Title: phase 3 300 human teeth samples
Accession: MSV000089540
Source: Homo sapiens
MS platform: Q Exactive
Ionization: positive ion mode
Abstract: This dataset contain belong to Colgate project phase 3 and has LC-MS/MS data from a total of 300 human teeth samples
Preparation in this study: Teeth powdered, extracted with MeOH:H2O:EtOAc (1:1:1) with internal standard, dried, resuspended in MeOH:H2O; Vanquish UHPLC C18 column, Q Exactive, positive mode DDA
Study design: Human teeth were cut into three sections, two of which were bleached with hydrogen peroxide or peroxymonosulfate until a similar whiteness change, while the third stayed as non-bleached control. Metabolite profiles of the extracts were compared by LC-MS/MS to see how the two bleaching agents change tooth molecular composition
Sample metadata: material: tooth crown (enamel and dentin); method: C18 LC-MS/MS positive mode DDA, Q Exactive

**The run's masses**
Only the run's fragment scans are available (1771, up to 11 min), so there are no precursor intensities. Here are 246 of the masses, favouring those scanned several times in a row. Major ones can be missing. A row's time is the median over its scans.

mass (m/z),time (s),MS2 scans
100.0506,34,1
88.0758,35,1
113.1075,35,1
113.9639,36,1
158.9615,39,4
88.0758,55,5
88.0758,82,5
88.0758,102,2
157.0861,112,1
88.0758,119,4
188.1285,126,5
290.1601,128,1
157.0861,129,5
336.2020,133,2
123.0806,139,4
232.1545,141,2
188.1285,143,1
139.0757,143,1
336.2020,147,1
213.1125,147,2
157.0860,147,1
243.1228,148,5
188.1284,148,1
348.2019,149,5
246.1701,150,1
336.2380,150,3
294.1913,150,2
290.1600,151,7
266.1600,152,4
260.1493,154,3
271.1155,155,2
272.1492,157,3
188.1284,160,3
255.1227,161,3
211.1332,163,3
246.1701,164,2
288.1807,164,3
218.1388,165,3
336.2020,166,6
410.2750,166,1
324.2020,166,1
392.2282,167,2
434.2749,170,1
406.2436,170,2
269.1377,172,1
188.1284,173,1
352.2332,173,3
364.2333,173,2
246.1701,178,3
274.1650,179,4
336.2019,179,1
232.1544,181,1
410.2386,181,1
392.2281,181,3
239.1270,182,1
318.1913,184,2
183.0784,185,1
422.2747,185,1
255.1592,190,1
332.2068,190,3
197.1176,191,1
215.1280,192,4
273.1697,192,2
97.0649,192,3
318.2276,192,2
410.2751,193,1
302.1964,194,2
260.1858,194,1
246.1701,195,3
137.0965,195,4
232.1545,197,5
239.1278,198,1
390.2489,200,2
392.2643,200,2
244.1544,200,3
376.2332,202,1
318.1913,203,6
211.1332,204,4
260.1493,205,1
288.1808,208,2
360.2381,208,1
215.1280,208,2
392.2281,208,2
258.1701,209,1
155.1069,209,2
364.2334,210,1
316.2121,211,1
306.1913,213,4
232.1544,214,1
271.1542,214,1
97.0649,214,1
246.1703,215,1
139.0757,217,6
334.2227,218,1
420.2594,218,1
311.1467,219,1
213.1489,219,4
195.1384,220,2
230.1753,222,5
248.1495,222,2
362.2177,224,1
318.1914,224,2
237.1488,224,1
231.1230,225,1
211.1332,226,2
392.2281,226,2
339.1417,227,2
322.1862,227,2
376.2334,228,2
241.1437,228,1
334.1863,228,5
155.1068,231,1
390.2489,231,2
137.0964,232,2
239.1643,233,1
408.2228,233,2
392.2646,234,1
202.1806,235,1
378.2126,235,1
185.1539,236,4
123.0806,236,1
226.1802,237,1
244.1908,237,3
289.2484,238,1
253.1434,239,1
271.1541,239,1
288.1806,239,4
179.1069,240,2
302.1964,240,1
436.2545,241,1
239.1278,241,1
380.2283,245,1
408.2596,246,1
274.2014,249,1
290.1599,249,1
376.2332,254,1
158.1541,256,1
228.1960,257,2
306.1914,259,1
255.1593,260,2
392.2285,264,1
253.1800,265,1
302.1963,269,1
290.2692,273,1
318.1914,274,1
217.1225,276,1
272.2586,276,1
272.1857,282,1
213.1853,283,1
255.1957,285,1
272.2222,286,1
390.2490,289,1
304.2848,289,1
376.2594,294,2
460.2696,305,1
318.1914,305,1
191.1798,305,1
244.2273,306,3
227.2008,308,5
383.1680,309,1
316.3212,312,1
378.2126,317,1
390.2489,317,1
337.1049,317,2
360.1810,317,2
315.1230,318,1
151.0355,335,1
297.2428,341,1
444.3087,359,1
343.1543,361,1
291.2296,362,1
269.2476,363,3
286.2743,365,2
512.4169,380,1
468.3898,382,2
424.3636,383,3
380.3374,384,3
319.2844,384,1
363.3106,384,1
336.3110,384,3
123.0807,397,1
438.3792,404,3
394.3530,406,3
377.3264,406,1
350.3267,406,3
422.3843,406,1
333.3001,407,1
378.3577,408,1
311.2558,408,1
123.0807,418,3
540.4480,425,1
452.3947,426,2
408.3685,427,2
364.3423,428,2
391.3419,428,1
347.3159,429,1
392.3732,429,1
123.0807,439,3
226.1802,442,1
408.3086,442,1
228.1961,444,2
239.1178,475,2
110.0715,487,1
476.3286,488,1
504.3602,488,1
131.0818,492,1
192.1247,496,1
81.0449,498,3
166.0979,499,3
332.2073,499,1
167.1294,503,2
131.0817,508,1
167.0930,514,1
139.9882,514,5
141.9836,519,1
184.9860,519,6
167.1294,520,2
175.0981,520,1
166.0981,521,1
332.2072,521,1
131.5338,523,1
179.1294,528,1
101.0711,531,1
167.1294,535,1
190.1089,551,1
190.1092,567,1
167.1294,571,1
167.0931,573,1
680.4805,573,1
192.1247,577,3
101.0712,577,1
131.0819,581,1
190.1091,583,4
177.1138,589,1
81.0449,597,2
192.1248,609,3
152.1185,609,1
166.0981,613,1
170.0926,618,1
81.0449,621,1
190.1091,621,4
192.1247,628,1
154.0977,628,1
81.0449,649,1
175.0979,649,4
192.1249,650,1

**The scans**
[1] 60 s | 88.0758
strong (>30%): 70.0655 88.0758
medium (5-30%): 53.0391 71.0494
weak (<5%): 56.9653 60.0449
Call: Ion C4H10NO+, likely [M+H]+ of C4H9NO; structure open. (p = 0.95).
Chance of each structure for C4H9NO [M+H]+:
- 3-iminobutan-2-ol, CC(=N)C(C)O: 12%
- 4-iminobutan-2-ol, CC(O)CC=N: 8%
- 4-iminobutan-1-ol, N=CCCCO: 5%
- other: 75%
Annotated peaks:
- 53.0391 = C4H5+ (loss of H2O + NH3)
- 70.0655 = C4H8N+ (loss of H2O)
- 71.0494 = C4H7O+ (loss of NH3)
- 88.0758 = C4H10NO+ (precursor)

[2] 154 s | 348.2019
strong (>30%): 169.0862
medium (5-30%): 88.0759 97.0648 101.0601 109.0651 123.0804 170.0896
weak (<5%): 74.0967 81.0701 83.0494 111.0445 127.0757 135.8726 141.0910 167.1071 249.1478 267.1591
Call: Ion C16H30NO7+, likely [M+NH4]+ of C16H26O7; structure open. (p = 0.79).
Annotated peaks:
- 97.0648 = C6H9O+
- 101.0601 = C5H9O2+
- 109.0651 = C7H9O+
- 169.0862 = C9H13O3+

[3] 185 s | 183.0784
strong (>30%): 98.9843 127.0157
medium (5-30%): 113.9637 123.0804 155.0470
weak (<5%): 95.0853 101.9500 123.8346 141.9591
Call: [M+H]+ of C6H15O4P: Triethyl phosphate, CCOP(=O)(OCC)OCC. (p = 0.98). Class: Organic phosphoric acids and derivatives.
Chance of each structure for C6H15O4P [M+H]+:
- Triethyl phosphate, CCOP(=O)(OCC)OCC: 98%
- other: 2%
Annotated peaks:
- 98.9843 = H4O4P+ (loss of C6H12)
- 127.0157 = C2H8O4P+ (loss of C4H8)
- 155.0470 = C4H12O4P+ (loss of C2H4)

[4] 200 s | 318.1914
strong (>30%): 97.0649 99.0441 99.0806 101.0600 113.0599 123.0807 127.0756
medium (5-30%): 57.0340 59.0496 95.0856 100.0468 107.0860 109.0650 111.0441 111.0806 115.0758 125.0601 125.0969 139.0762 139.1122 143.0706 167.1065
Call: Ion C15H28NO6+, likely [M+NH4]+ of C15H24O6; structure open. (p = 0.95).
Annotated peaks:
- 57.0340 = C3H5O+
- 59.0496 = C3H7O+
- 95.0856 = C7H11+
- 97.0649 = C6H9O+
- 99.0441 = C5H7O2+
- 99.0806 = C6H11O+
- 101.0600 = C5H9O2+
- 107.0860 = C8H11+
- 109.0650 = C7H9O+
- 111.0441 = C6H7O2+
- 111.0806 = C7H11O+
- 113.0599 = C6H9O2+
- 115.0758 = C6H11O2+
- 125.0601 = C7H9O2+
- 125.0969 = C8H13O+
- 127.0756 = C7H11O2+
- 139.0762 = C8H11O2+
- 139.1122 = C9H15O+
- 143.0706 = C7H11O3+
- 167.1065 = C10H15O2+

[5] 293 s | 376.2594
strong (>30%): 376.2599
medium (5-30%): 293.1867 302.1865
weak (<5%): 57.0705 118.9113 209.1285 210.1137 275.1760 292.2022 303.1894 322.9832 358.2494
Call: Likely CC(C)(C)C(=O)Nc1cc(NC(=O)C(C)(C)C)cc(NC(=O)C(C)(C)C)c1 (C21H33N3O3, [M+H]+). (p = 0.76). Class: Benzene and substituted derivatives.
Chance of each structure for C21H33N3O3 [M+H]+:
- CC(C)(C)C(=O)Nc1cc(NC(=O)C(C)(C)C)cc(NC(=O)C(C)(C)C)c1: 76%
- other: 24%
Annotated peaks:
- 57.0705 = C4H9+ (*C(C)(C)C)
- 209.1285 = C11H17N2O2+
- 210.1137 = C11H16NO3+
- 275.1760 = C16H23N2O2+ (*c1cc(NC(=O)C(C)(C)C)cc(NC(=O)C(C)(C)C)c1)
- 292.2022 = C16H26N3O2+ (*Nc1cc(NC(=O)C(C)(C)C)cc(NC(=O)C(C)(C)C)c1)
- 293.1867 = C16H25N2O3+ (loss of C5H9N)
- 302.1865 = C17H24N3O2+ (loss of C4H10O)
- 358.2494 = C21H32N3O2+ (loss of H2O)
- 376.2599 = C21H34N3O3+ (precursor)

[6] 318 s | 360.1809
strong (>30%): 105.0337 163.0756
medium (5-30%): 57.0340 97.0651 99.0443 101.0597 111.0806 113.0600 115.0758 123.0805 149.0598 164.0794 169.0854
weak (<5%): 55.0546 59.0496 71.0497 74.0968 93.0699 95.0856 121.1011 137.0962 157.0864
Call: [M+NH4]+ of C20H22O5; probably Di(propylene glycol) dibenzoate, CC(COCC(C)OC(=O)c1ccccc1)OC(=O)c1ccccc1 or a near isomer. (p = 0.74). Class: Benzene and substituted derivatives.
Chance of each structure for C20H22O5 [M+NH4]+:
- Di(propylene glycol) dibenzoate, CC(COCC(C)OC(=O)c1ccccc1)OC(=O)c1ccccc1: 29%
- 2-(2-benzoyloxypropoxy)propyl benzoate, CC(COC(=O)c1ccccc1)OCC(C)OC(=O)c1ccccc1: 11%
- 2-(1-benzoyloxypropan-2-yloxy)propyl benzoate, CC(COC(=O)c1ccccc1)OC(C)COC(=O)c1ccccc1: 4%
- 3-(3-benzoyloxypropoxy)propyl benzoate, O=C(OCCCOCCCOC(=O)c1ccccc1)c1ccccc1: 4%
- other: 52%
Annotated peaks:
- 55.0546 = C4H7+
- 57.0340 = C3H5O+
- 59.0496 = C3H7O+
- 71.0497 = C4H7O+
- 93.0699 = C7H9+
- 95.0856 = C7H11+
- 97.0651 = C6H9O+
- 99.0443 = C5H7O2+
- 101.0597 = C5H9O2+
- 105.0337 = C7H5O+
- 111.0806 = C7H11O+
- 113.0600 = C6H9O2+
- 115.0758 = C6H11O2+
- 121.1011 = C9H13+
- 137.0962 = C9H13O+
- 149.0598 = C9H9O2+
- 157.0864 = C8H13O3+
- 163.0756 = C10H11O2+
- 169.0854 = C9H13O3+

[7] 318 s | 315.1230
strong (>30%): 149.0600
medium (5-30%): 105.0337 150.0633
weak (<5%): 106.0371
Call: Likely Diethylene glycol dibenzoate, O=C(OCCOCCOC(=O)c1ccccc1)c1ccccc1 (C18H18O5, [M+H]+). (p = 0.84).
Chance of each structure for C18H18O5 [M+H]+:
- Diethylene glycol dibenzoate, O=C(OCCOCCOC(=O)c1ccccc1)c1ccccc1: 84%
- other: 16%
Annotated peaks:
- 105.0337 = C7H5O+ benzoyl
- 149.0600 = C9H9O2+ (*CCOC(=O)c1ccccc1)

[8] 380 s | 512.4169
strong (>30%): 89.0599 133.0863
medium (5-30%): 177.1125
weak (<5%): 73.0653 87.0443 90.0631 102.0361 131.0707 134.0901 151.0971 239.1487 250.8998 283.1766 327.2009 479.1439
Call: [M+NH4]+ of C26H54O8; a weak lead is Dodecylheptaglycol, CCCCCCCCCCCCOCCOCCOCCOCCOCCOCCOCCO or something close to it. (p = 0.56). Class: Organooxygen compounds.
Annotated peaks:
- 89.0599 = C4H9O2+
- 133.0863 = C6H13O3+
- 177.1125 = C8H17O4+

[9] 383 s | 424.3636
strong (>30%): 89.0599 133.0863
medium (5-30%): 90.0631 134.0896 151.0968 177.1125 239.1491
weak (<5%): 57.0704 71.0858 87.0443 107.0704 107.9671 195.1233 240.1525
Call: [M+NH4]+ of C22H46O6; probably Laureth-5, CCCCCCCCCCCCOCCOCCOCCOCCOCCO or a near isomer. (p = 0.78). Class: Organooxygen compounds.
Chance of each structure for C22H46O6 [M+NH4]+:
- Laureth-5, CCCCCCCCCCCCOCCOCCOCCOCCOCCO: 49%
- CCCCCCCCCCC(C)OCCOCCOCCOCCOCCO: 17%
- CCCCCCCCCC(CC)OCCOCCOCCOCCOCCO: 9%
- CCCCCCCC(CCCC)OCCOCCOCCOCCOCCO: 4%
- other: 21%
Annotated peaks:
- 151.0968 = C6H15O4+
- 195.1233 = C8H19O5+
- 239.1491 = C10H23O6+

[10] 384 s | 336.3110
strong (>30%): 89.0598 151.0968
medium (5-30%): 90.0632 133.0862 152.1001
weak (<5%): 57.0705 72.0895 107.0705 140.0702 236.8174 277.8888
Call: [M+NH4]+ of C18H38O4; probably Triethylene Glycol Monododecyl Ether, CCCCCCCCCCCCOCCOCCOCCO or a near isomer. (p = 0.77). Class: Organooxygen compounds.
Annotated peaks:
- 151.0968 = C6H15O4+

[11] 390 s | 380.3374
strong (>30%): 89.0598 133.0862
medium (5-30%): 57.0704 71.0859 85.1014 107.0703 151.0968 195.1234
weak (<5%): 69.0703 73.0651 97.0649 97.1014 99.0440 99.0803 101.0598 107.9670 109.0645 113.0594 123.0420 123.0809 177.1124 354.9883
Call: [M+NH4]+ of C20H42O5; probably 3,6,9,12-Tetraoxatetracosan-1-ol, CCCCCCCCCCCCOCCOCCOCCOCCO or a near isomer. (p = 0.80). Class: Organooxygen compounds.
Annotated peaks:
- 57.0704 = C4H9+
- 71.0859 = C5H11+
- 85.1014 = C6H13+
- 97.0649 = C6H9O+
- 107.0703 = C4H11O3+
- 151.0968 = C6H15O4+
- 195.1234 = C8H19O5+

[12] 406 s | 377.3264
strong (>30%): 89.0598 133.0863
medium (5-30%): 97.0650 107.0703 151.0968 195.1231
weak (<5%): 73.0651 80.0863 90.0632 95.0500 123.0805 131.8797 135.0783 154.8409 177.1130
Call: [M+H]+ of C21H44O5; a weak lead is 2-[2-[2-(2-tridecoxyethoxy)ethoxy]ethoxy]ethanol, CCCCCCCCCCCCCOCCOCCOCCOCCO or something close to it. (p = 0.51). Class: Organooxygen compounds.
Chance of each structure for C21H44O5 [M+H]+:
- 2-[2-[2-(2-tridecoxyethoxy)ethoxy]ethoxy]ethanol, CCCCCCCCCCCCCOCCOCCOCCOCCO: 42%
- other: 58%
Annotated peaks:
- 97.0650 = C6H9O+
- 107.0703 = C4H11O3+
- 151.0968 = C6H15O4+
- 195.1231 = C8H19O5+

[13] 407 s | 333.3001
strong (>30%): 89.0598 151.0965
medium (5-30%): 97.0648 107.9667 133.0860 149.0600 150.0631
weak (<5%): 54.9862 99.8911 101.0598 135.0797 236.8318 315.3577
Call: [M+H]+ of C19H40O4; a weak lead is 2-[2-(2-tridecoxyethoxy)ethoxy]ethanol, CCCCCCCCCCCCCOCCOCCOCCO or something close to it. (p = 0.67). Class: Organooxygen compounds.
Annotated peaks:
- 97.0648 = C6H9O+
- 151.0965 = C6H15O4+

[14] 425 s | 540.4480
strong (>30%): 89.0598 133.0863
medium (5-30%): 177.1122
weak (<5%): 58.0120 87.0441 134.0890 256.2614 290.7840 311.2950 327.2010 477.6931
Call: [M+NH4]+ of C28H58O8; a weak lead is CCCCCCCCCCCCCCOCCOCCOCCOCCOCCOCCOCCO or something close to it. (p = 0.59) Class: Organooxygen compounds.

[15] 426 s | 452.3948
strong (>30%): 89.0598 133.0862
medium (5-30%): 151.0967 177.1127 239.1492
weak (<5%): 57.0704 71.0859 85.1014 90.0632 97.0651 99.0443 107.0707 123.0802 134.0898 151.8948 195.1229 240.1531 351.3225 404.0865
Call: [M+NH4]+ of C24H50O6; probably CCCCCCCCCCCCCCOCCOCCOCCOCCOCCO or a near isomer. (p = 0.74). Class: Organooxygen compounds.
Annotated peaks:
- 151.0967 = C6H15O4+
- 239.1492 = C10H23O6+

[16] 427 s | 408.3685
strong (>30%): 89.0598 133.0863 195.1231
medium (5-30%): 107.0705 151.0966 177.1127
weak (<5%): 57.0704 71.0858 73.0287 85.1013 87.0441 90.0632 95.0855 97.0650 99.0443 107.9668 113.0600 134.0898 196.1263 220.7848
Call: [M+NH4]+ of C22H46O5; a weak lead is 2-[2-[2-(2-tetradecoxyethoxy)ethoxy]ethoxy]ethanol, CCCCCCCCCCCCCCOCCOCCOCCOCCO or something close to it. (p = 0.65). Class: Organooxygen compounds.
Annotated peaks:
- 107.0705 = C4H11O3+
- 151.0966 = C6H15O4+
- 195.1231 = C8H19O5+

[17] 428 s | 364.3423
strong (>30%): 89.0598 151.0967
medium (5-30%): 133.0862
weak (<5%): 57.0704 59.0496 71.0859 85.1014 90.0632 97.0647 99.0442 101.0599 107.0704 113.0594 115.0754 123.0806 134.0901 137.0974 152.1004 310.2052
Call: [M+NH4]+ of C20H42O4; a weak lead is 2-[2-(2-tetradecoxyethoxy)ethoxy]ethanol, CCCCCCCCCCCCCCOCCOCCOCCO or something close to it. (p = 0.59). Class: Organooxygen compounds.
Annotated peaks:
- 107.0704 = C4H11O3+
- 151.0967 = C6H15O4+

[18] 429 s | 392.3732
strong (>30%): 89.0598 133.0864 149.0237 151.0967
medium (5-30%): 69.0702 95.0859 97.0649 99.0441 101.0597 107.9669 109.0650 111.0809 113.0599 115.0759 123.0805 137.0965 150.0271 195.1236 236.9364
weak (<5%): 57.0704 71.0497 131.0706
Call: [M+NH4]+ of C22H46O4; a weak lead is 2-[2-(2-hexadecoxyethoxy)ethoxy]ethanol, CCCCCCCCCCCCCCCCOCCOCCOCCO or something close to it. A better scan would help confirm this. (p = 0.56).
Annotated peaks:
- 57.0704 = C4H9+
- 69.0702 = C5H9+
- 71.0497 = C4H7O+
- 95.0859 = C7H11+
- 97.0649 = C6H9O+
- 99.0441 = C5H7O2+
- 101.0597 = C5H9O2+
- 109.0650 = C7H9O+
- 111.0809 = C7H11O+
- 113.0599 = C6H9O2+
- 115.0759 = C6H11O2+
- 131.0706 = C6H11O3+
- 137.0965 = C9H13O+
- 151.0967 = C6H15O4+

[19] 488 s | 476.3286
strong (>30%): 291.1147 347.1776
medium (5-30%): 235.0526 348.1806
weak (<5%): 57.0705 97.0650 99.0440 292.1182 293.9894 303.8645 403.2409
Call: [M+NH4]+ of C28H43O3P; best candidate, uncertain: bis(2,4-ditert-butylphenyl) hydrogen phosphite, CC(C)(C)c1ccc(OP(O)Oc2ccc(C(C)(C)C)cc2C(C)(C)C)c(C(C)(C)C)c1. (p = 0.57). Class: Benzene and substituted derivatives.
Chance of each structure for C28H43O3P [M+NH4]+:
- bis(2,4-ditert-butylphenyl) hydrogen phosphite, CC(C)(C)c1ccc(OP(O)Oc2ccc(C(C)(C)C)cc2C(C)(C)C)c(C(C)(C)C)c1: 57%
- other: 43%
Annotated peaks:
- 235.0526 = C12H12O3P+
- 291.1147 = C16H20O3P+
- 347.1776 = C20H28O3P+
- 403.2409 = C24H36O3P+ (loss of C4H11N)

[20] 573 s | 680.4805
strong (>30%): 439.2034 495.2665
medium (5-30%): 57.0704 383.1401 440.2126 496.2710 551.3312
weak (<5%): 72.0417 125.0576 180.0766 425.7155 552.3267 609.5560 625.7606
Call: [M+NH4]+ of C42H63O4P; a weak lead is Tris(2,4-di-tert-butylphenyl)phosphate, CC(C)(C)c1ccc(OP(=O)(Oc2ccc(C(C)(C)C)cc2C(C)(C)C)Oc2ccc(C(C)(C)C)cc2C(C)(C)C)c(C(C)(C)C)c1 or something close to it. (p = 0.61).
Chance of each structure for C42H63O4P [M+NH4]+:
- Tris(2,4-di-tert-butylphenyl)phosphate, CC(C)(C)c1ccc(OP(=O)(Oc2ccc(C(C)(C)C)cc2C(C)(C)C)Oc2ccc(C(C)(C)C)cc2C(C)(C)C)c(C(C)(C)C)c1: 47%
- tris(3,5-ditert-butylphenyl) phosphate, CC(C)(C)c1cc(OP(=O)(Oc2cc(C(C)(C)C)cc(C(C)(C)C)c2)Oc2cc(C(C)(C)C)cc(C(C)(C)C)c2)cc(C(C)(C)C)c1: 3%
- other: 50%
Annotated peaks:
- 57.0704 = C4H9+
- 383.1401 = C22H24O4P+
- 439.2034 = C26H32O4P+
- 495.2665 = C30H40O4P+
- 551.3312 = C34H48O4P+
- 552.3267 = C33H47NO4P+

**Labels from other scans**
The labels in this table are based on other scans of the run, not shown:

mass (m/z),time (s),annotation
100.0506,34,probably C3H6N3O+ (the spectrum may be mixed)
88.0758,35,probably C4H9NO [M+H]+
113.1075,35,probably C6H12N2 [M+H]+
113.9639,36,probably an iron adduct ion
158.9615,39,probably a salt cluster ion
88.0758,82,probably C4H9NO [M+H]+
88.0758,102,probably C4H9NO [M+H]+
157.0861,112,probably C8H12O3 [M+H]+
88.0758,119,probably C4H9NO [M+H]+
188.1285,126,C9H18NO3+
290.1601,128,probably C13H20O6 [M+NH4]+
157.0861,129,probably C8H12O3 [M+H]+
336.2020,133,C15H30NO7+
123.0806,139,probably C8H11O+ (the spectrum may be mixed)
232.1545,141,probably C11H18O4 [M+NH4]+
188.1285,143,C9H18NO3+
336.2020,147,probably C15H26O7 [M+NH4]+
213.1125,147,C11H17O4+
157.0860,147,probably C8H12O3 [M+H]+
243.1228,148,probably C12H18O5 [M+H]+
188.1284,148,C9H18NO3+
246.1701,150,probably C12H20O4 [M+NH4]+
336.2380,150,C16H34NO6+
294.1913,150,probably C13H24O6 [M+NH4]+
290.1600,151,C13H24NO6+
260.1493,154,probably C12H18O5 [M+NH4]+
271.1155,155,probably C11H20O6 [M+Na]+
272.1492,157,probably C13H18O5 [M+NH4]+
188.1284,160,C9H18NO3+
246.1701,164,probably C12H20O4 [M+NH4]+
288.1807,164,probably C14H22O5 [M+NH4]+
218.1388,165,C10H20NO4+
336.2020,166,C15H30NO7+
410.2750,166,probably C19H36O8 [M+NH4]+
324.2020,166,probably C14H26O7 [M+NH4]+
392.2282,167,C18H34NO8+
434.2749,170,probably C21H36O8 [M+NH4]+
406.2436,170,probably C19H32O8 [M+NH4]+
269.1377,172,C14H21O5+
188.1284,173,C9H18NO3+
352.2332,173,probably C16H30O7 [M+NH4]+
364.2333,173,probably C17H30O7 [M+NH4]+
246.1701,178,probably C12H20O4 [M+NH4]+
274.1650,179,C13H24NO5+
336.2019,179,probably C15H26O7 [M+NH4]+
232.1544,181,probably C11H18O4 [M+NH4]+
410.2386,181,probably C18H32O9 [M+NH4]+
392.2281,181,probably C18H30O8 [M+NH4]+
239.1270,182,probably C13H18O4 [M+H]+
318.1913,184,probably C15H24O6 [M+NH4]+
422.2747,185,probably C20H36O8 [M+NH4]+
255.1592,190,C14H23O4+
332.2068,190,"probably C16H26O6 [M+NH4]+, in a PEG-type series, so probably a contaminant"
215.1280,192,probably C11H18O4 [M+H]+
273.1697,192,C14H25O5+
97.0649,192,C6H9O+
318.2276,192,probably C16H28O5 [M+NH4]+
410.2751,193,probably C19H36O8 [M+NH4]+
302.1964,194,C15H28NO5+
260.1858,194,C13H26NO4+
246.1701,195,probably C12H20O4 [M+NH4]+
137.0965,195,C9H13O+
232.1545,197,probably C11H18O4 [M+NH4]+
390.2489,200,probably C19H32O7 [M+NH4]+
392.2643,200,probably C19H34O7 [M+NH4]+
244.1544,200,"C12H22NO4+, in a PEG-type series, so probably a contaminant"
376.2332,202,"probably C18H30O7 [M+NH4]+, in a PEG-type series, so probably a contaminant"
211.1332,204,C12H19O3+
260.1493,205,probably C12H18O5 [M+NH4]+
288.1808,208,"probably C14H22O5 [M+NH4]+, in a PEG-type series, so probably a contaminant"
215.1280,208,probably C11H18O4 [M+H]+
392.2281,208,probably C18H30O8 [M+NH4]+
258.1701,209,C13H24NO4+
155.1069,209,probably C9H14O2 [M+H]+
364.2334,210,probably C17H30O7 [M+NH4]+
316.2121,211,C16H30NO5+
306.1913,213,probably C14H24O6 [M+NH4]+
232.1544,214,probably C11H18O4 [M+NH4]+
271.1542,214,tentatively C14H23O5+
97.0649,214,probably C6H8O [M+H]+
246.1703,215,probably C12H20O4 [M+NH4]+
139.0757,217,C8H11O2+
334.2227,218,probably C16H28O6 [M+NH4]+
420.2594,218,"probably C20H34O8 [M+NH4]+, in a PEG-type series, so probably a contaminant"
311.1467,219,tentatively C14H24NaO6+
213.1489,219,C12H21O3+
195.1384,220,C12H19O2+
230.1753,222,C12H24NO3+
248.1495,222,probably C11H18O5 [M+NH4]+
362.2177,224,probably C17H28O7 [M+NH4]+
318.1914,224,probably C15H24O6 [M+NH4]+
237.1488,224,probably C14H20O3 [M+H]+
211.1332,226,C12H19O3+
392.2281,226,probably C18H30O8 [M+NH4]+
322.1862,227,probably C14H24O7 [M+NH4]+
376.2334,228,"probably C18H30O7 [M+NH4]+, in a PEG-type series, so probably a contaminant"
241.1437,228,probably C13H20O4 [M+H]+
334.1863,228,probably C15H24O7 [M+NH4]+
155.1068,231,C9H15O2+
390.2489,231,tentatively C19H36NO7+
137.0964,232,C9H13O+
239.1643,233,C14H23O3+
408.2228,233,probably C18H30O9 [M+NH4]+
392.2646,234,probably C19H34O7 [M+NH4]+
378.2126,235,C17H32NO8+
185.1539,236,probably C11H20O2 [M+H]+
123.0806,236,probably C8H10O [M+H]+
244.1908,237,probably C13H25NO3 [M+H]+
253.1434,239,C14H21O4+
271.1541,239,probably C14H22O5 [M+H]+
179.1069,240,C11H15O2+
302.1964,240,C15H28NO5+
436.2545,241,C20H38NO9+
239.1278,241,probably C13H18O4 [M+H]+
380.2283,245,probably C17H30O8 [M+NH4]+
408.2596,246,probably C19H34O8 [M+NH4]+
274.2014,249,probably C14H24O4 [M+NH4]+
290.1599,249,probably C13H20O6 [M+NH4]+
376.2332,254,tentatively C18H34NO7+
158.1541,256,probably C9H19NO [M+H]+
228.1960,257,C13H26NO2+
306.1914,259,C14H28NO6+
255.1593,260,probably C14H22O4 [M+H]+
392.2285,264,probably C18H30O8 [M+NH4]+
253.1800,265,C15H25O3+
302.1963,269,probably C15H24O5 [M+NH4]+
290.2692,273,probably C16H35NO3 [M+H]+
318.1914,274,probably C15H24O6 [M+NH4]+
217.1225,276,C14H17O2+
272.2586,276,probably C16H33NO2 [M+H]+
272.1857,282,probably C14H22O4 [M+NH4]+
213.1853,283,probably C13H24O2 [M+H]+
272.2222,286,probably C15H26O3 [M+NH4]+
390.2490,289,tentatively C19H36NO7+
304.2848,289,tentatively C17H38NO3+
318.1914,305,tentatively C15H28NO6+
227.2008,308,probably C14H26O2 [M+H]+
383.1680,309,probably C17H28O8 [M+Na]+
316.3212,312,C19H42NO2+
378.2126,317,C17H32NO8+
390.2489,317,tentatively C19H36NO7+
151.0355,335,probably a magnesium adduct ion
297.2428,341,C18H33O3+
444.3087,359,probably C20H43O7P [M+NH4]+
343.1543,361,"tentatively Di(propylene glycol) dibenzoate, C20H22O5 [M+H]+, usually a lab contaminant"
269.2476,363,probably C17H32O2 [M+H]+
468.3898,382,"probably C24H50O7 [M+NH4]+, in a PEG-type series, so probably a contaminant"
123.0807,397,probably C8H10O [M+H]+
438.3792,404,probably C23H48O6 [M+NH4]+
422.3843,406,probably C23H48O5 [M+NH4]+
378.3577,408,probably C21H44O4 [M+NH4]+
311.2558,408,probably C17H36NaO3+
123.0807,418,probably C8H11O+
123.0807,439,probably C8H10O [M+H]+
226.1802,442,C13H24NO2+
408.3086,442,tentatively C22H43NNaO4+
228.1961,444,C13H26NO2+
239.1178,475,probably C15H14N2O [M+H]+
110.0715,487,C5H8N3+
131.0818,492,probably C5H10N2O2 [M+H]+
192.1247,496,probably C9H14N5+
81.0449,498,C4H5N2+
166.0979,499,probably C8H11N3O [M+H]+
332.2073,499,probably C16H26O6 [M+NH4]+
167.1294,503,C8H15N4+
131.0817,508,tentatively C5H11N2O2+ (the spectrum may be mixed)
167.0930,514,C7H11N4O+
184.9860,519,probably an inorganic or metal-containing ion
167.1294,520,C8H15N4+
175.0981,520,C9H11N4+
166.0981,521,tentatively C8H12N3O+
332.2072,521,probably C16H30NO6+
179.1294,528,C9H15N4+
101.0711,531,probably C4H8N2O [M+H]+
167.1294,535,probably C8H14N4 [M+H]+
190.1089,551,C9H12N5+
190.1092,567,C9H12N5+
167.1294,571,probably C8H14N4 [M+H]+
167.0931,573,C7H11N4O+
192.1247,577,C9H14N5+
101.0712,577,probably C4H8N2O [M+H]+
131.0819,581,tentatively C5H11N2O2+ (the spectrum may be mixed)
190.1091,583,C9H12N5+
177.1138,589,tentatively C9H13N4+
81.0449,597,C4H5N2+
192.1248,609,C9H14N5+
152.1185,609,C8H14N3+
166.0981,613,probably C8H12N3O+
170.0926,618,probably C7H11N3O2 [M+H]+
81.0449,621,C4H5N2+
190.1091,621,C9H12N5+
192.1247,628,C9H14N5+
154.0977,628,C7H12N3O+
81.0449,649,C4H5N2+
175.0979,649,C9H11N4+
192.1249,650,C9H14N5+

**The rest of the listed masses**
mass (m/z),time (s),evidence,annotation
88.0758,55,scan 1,probably C4H9NO [M+H]+
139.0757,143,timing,probably [M+H-H2O]+ of the molecule that gives 157.0860 (C8H12O3)
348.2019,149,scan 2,probably C16H26O7 [M+NH4]+
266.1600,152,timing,probably [M+NH4]+ of the molecule that gives 271.1155 (C11H20O6)
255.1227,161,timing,probably [M+H]+ of the molecule that gives 272.1492 (C13H18O5)
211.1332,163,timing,probably [M+H-H2O]+ of the molecule that gives 246.1701 (C12H20O4)
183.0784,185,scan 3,"Triethyl phosphate, C6H15O4P [M+H]+, usually a lab contaminant"
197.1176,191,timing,probably [M+H-H2O]+ of the molecule that gives 215.1280 (C11H18O4)
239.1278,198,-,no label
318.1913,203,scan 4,probably C15H24O6 [M+NH4]+
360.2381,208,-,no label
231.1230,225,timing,probably [M+H]+ of the molecule that gives 248.1495 (C11H18O5)
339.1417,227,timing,probably [M+Na]+ of the molecule that gives 334.1863 (C15H24O7)
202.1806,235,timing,probably [M+NH4]+ of the molecule that gives 185.1539 (C11H20O2)
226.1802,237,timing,probably [M+H-H2O]+ of the molecule that gives 244.1908 (C13H25NO3)
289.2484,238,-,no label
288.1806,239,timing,probably [M+NH4]+ of the molecule that gives 271.1541 (C14H22O5)
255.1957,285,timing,probably [M+H]+ of the molecule that gives 272.2222 (C15H26O3)
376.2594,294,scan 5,"likely CC(C)(C)C(=O)Nc1cc(NC(=O)C(C)(C)C)cc(NC(=O)C(C)(C)C)c1, C21H33N3O3 [M+H]+, usually a lab contaminant"
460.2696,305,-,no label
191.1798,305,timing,probably [M+H-2H2O]+ of the molecule that gives 227.2008 (C14H26O2)
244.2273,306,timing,probably [M+NH4]+ of the molecule that gives 227.2008 (C14H26O2)
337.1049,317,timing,"probably [M+Na]+ of the molecule that gives 315.1230 (likely Diethylene glycol dibenzoate), usually a lab contaminant"
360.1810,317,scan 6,"likely Di(propylene glycol) dibenzoate or an isomer, C20H22O5 [M+NH4]+, usually a lab contaminant"
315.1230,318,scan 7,"likely Diethylene glycol dibenzoate, C18H18O5 [M+H]+, usually a lab contaminant"
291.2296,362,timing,probably [M+Na]+ of the molecule that gives 269.2476 (C17H32O2)
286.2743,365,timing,probably [M+NH4]+ of the molecule that gives 269.2476 (C17H32O2)
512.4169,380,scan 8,"tentatively Dodecylheptaglycol or an isomer, C26H54O8 [M+NH4]+, usually a lab contaminant"
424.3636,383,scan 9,"likely Laureth-5 or an isomer, C22H46O6 [M+NH4]+, usually a lab contaminant"
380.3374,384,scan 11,"likely 3,6,9,12-Tetraoxatetracosan-1-ol or an isomer, C20H42O5 [M+NH4]+, usually a lab contaminant"
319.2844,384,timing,"probably [M+H]+ of the molecule that gives 336.3110 (likely Triethylene Glycol Monododecyl Ether or an isomer), usually a lab contaminant"
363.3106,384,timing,"probably [M+H]+ of the molecule that gives 380.3374 (likely 3,6,9,12-Tetraoxatetracosan-1-ol or an isomer), usually a lab contaminant"
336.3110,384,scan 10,"likely Triethylene Glycol Monododecyl Ether or an isomer, C18H38O4 [M+NH4]+, usually a lab contaminant"
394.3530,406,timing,"probably [M+NH4]+ of the molecule that gives 377.3264 (C21H44O5), usually a lab contaminant"
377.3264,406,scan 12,"tentatively 2-[2-[2-(2-tridecoxyethoxy)ethoxy]ethoxy]ethanol or an isomer, C21H44O5 [M+H]+, usually a lab contaminant"
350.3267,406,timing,"probably [M+NH4]+ of the molecule that gives 333.3001 (tentatively 2-[2-(2-tridecoxyethoxy)ethoxy]ethanol or an isomer), usually a lab contaminant"
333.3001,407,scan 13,"tentatively 2-[2-(2-tridecoxyethoxy)ethoxy]ethanol or an isomer, C19H40O4 [M+H]+, usually a lab contaminant"
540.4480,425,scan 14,"tentatively CCCCCCCCCCCCCCOCCOCCOCCOCCOCCOCCOCCO or an isomer, C28H58O8 [M+NH4]+, usually a lab contaminant"
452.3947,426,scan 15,"likely CCCCCCCCCCCCCCOCCOCCOCCOCCOCCO or an isomer, C24H50O6 [M+NH4]+, usually a lab contaminant"
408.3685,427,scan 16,"tentatively 2-[2-[2-(2-tetradecoxyethoxy)ethoxy]ethoxy]ethanol or an isomer, C22H46O5 [M+NH4]+, usually a lab contaminant"
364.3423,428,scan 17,"tentatively 2-[2-(2-tetradecoxyethoxy)ethoxy]ethanol or an isomer, C20H42O4 [M+NH4]+, usually a lab contaminant"
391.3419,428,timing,"probably [M+H]+ of the molecule that gives 408.3685 (C22H46O5), usually a lab contaminant"
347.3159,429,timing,"probably [M+H]+ of the molecule that gives 364.3423 (tentatively 2-[2-(2-tetradecoxyethoxy)ethoxy]ethanol or an isomer), usually a lab contaminant"
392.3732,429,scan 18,"tentatively 2-[2-(2-hexadecoxyethoxy)ethoxy]ethanol or an isomer, C22H46O4 [M+NH4]+, usually a lab contaminant"
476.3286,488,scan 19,"tentatively bis(2,4-ditert-butylphenyl) hydrogen phosphite, C28H43O3P [M+NH4]+, usually a lab contaminant"
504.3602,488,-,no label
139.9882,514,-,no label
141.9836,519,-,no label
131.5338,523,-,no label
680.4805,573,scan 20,"tentatively Tris(2,4-di-tert-butylphenyl)phosphate or an isomer, C42H63O4P [M+NH4]+, usually a lab contaminant"

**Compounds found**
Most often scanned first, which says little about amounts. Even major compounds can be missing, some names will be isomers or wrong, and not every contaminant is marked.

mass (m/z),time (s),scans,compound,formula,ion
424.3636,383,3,"likely Laureth-5 or an isomer, usually a lab contaminant",C22H46O6,[M+NH4]+
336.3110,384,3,"likely Triethylene Glycol Monododecyl Ether or an isomer, usually a lab contaminant",C18H38O4,[M+NH4]+
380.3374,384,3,"likely 3,6,9,12-Tetraoxatetracosan-1-ol or an isomer, usually a lab contaminant",C20H42O5,[M+NH4]+
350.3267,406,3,"tentatively 2-[2-(2-tridecoxyethoxy)ethoxy]ethanol or an isomer, usually a lab contaminant",C19H40O4,probably [M+NH4]+
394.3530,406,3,"tentatively 2-[2-[2-(2-tridecoxyethoxy)ethoxy]ethoxy]ethanol or an isomer, usually a lab contaminant",C21H44O5,probably [M+NH4]+
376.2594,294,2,"likely CC(C)(C)C(=O)Nc1cc(NC(=O)C(C)(C)C)cc(NC(=O)C(C)(C)C)c1, usually a lab contaminant",C21H33N3O3,[M+H]+
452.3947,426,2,"likely CCCCCCCCCCCCCCOCCOCCOCCOCCOCCO or an isomer, usually a lab contaminant",C24H50O6,[M+NH4]+
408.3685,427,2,"tentatively 2-[2-[2-(2-tetradecoxyethoxy)ethoxy]ethoxy]ethanol or an isomer, usually a lab contaminant",C22H46O5,[M+NH4]+
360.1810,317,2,"likely Di(propylene glycol) dibenzoate or an isomer, usually a lab contaminant",C20H22O5,[M+NH4]+
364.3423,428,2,"tentatively 2-[2-(2-tetradecoxyethoxy)ethoxy]ethanol or an isomer, usually a lab contaminant",C20H42O4,[M+NH4]+
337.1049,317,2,"likely Diethylene glycol dibenzoate, usually a lab contaminant",C18H18O5,probably [M+Na]+
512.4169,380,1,"tentatively Dodecylheptaglycol or an isomer, usually a lab contaminant",C26H54O8,[M+NH4]+
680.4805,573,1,"tentatively Tris(2,4-di-tert-butylphenyl)phosphate or an isomer, usually a lab contaminant",C42H63O4P,[M+NH4]+
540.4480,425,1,"tentatively CCCCCCCCCCCCCCOCCOCCOCCOCCOCCOCCOCCO or an isomer, usually a lab contaminant",C28H58O8,[M+NH4]+
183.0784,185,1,"Triethyl phosphate, usually a lab contaminant",C6H15O4P,[M+H]+
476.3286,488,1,"tentatively bis(2,4-ditert-butylphenyl) hydrogen phosphite, usually a lab contaminant",C28H43O3P,[M+NH4]+
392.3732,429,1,"tentatively 2-[2-(2-hexadecoxyethoxy)ethoxy]ethanol or an isomer, usually a lab contaminant",C22H46O4,[M+NH4]+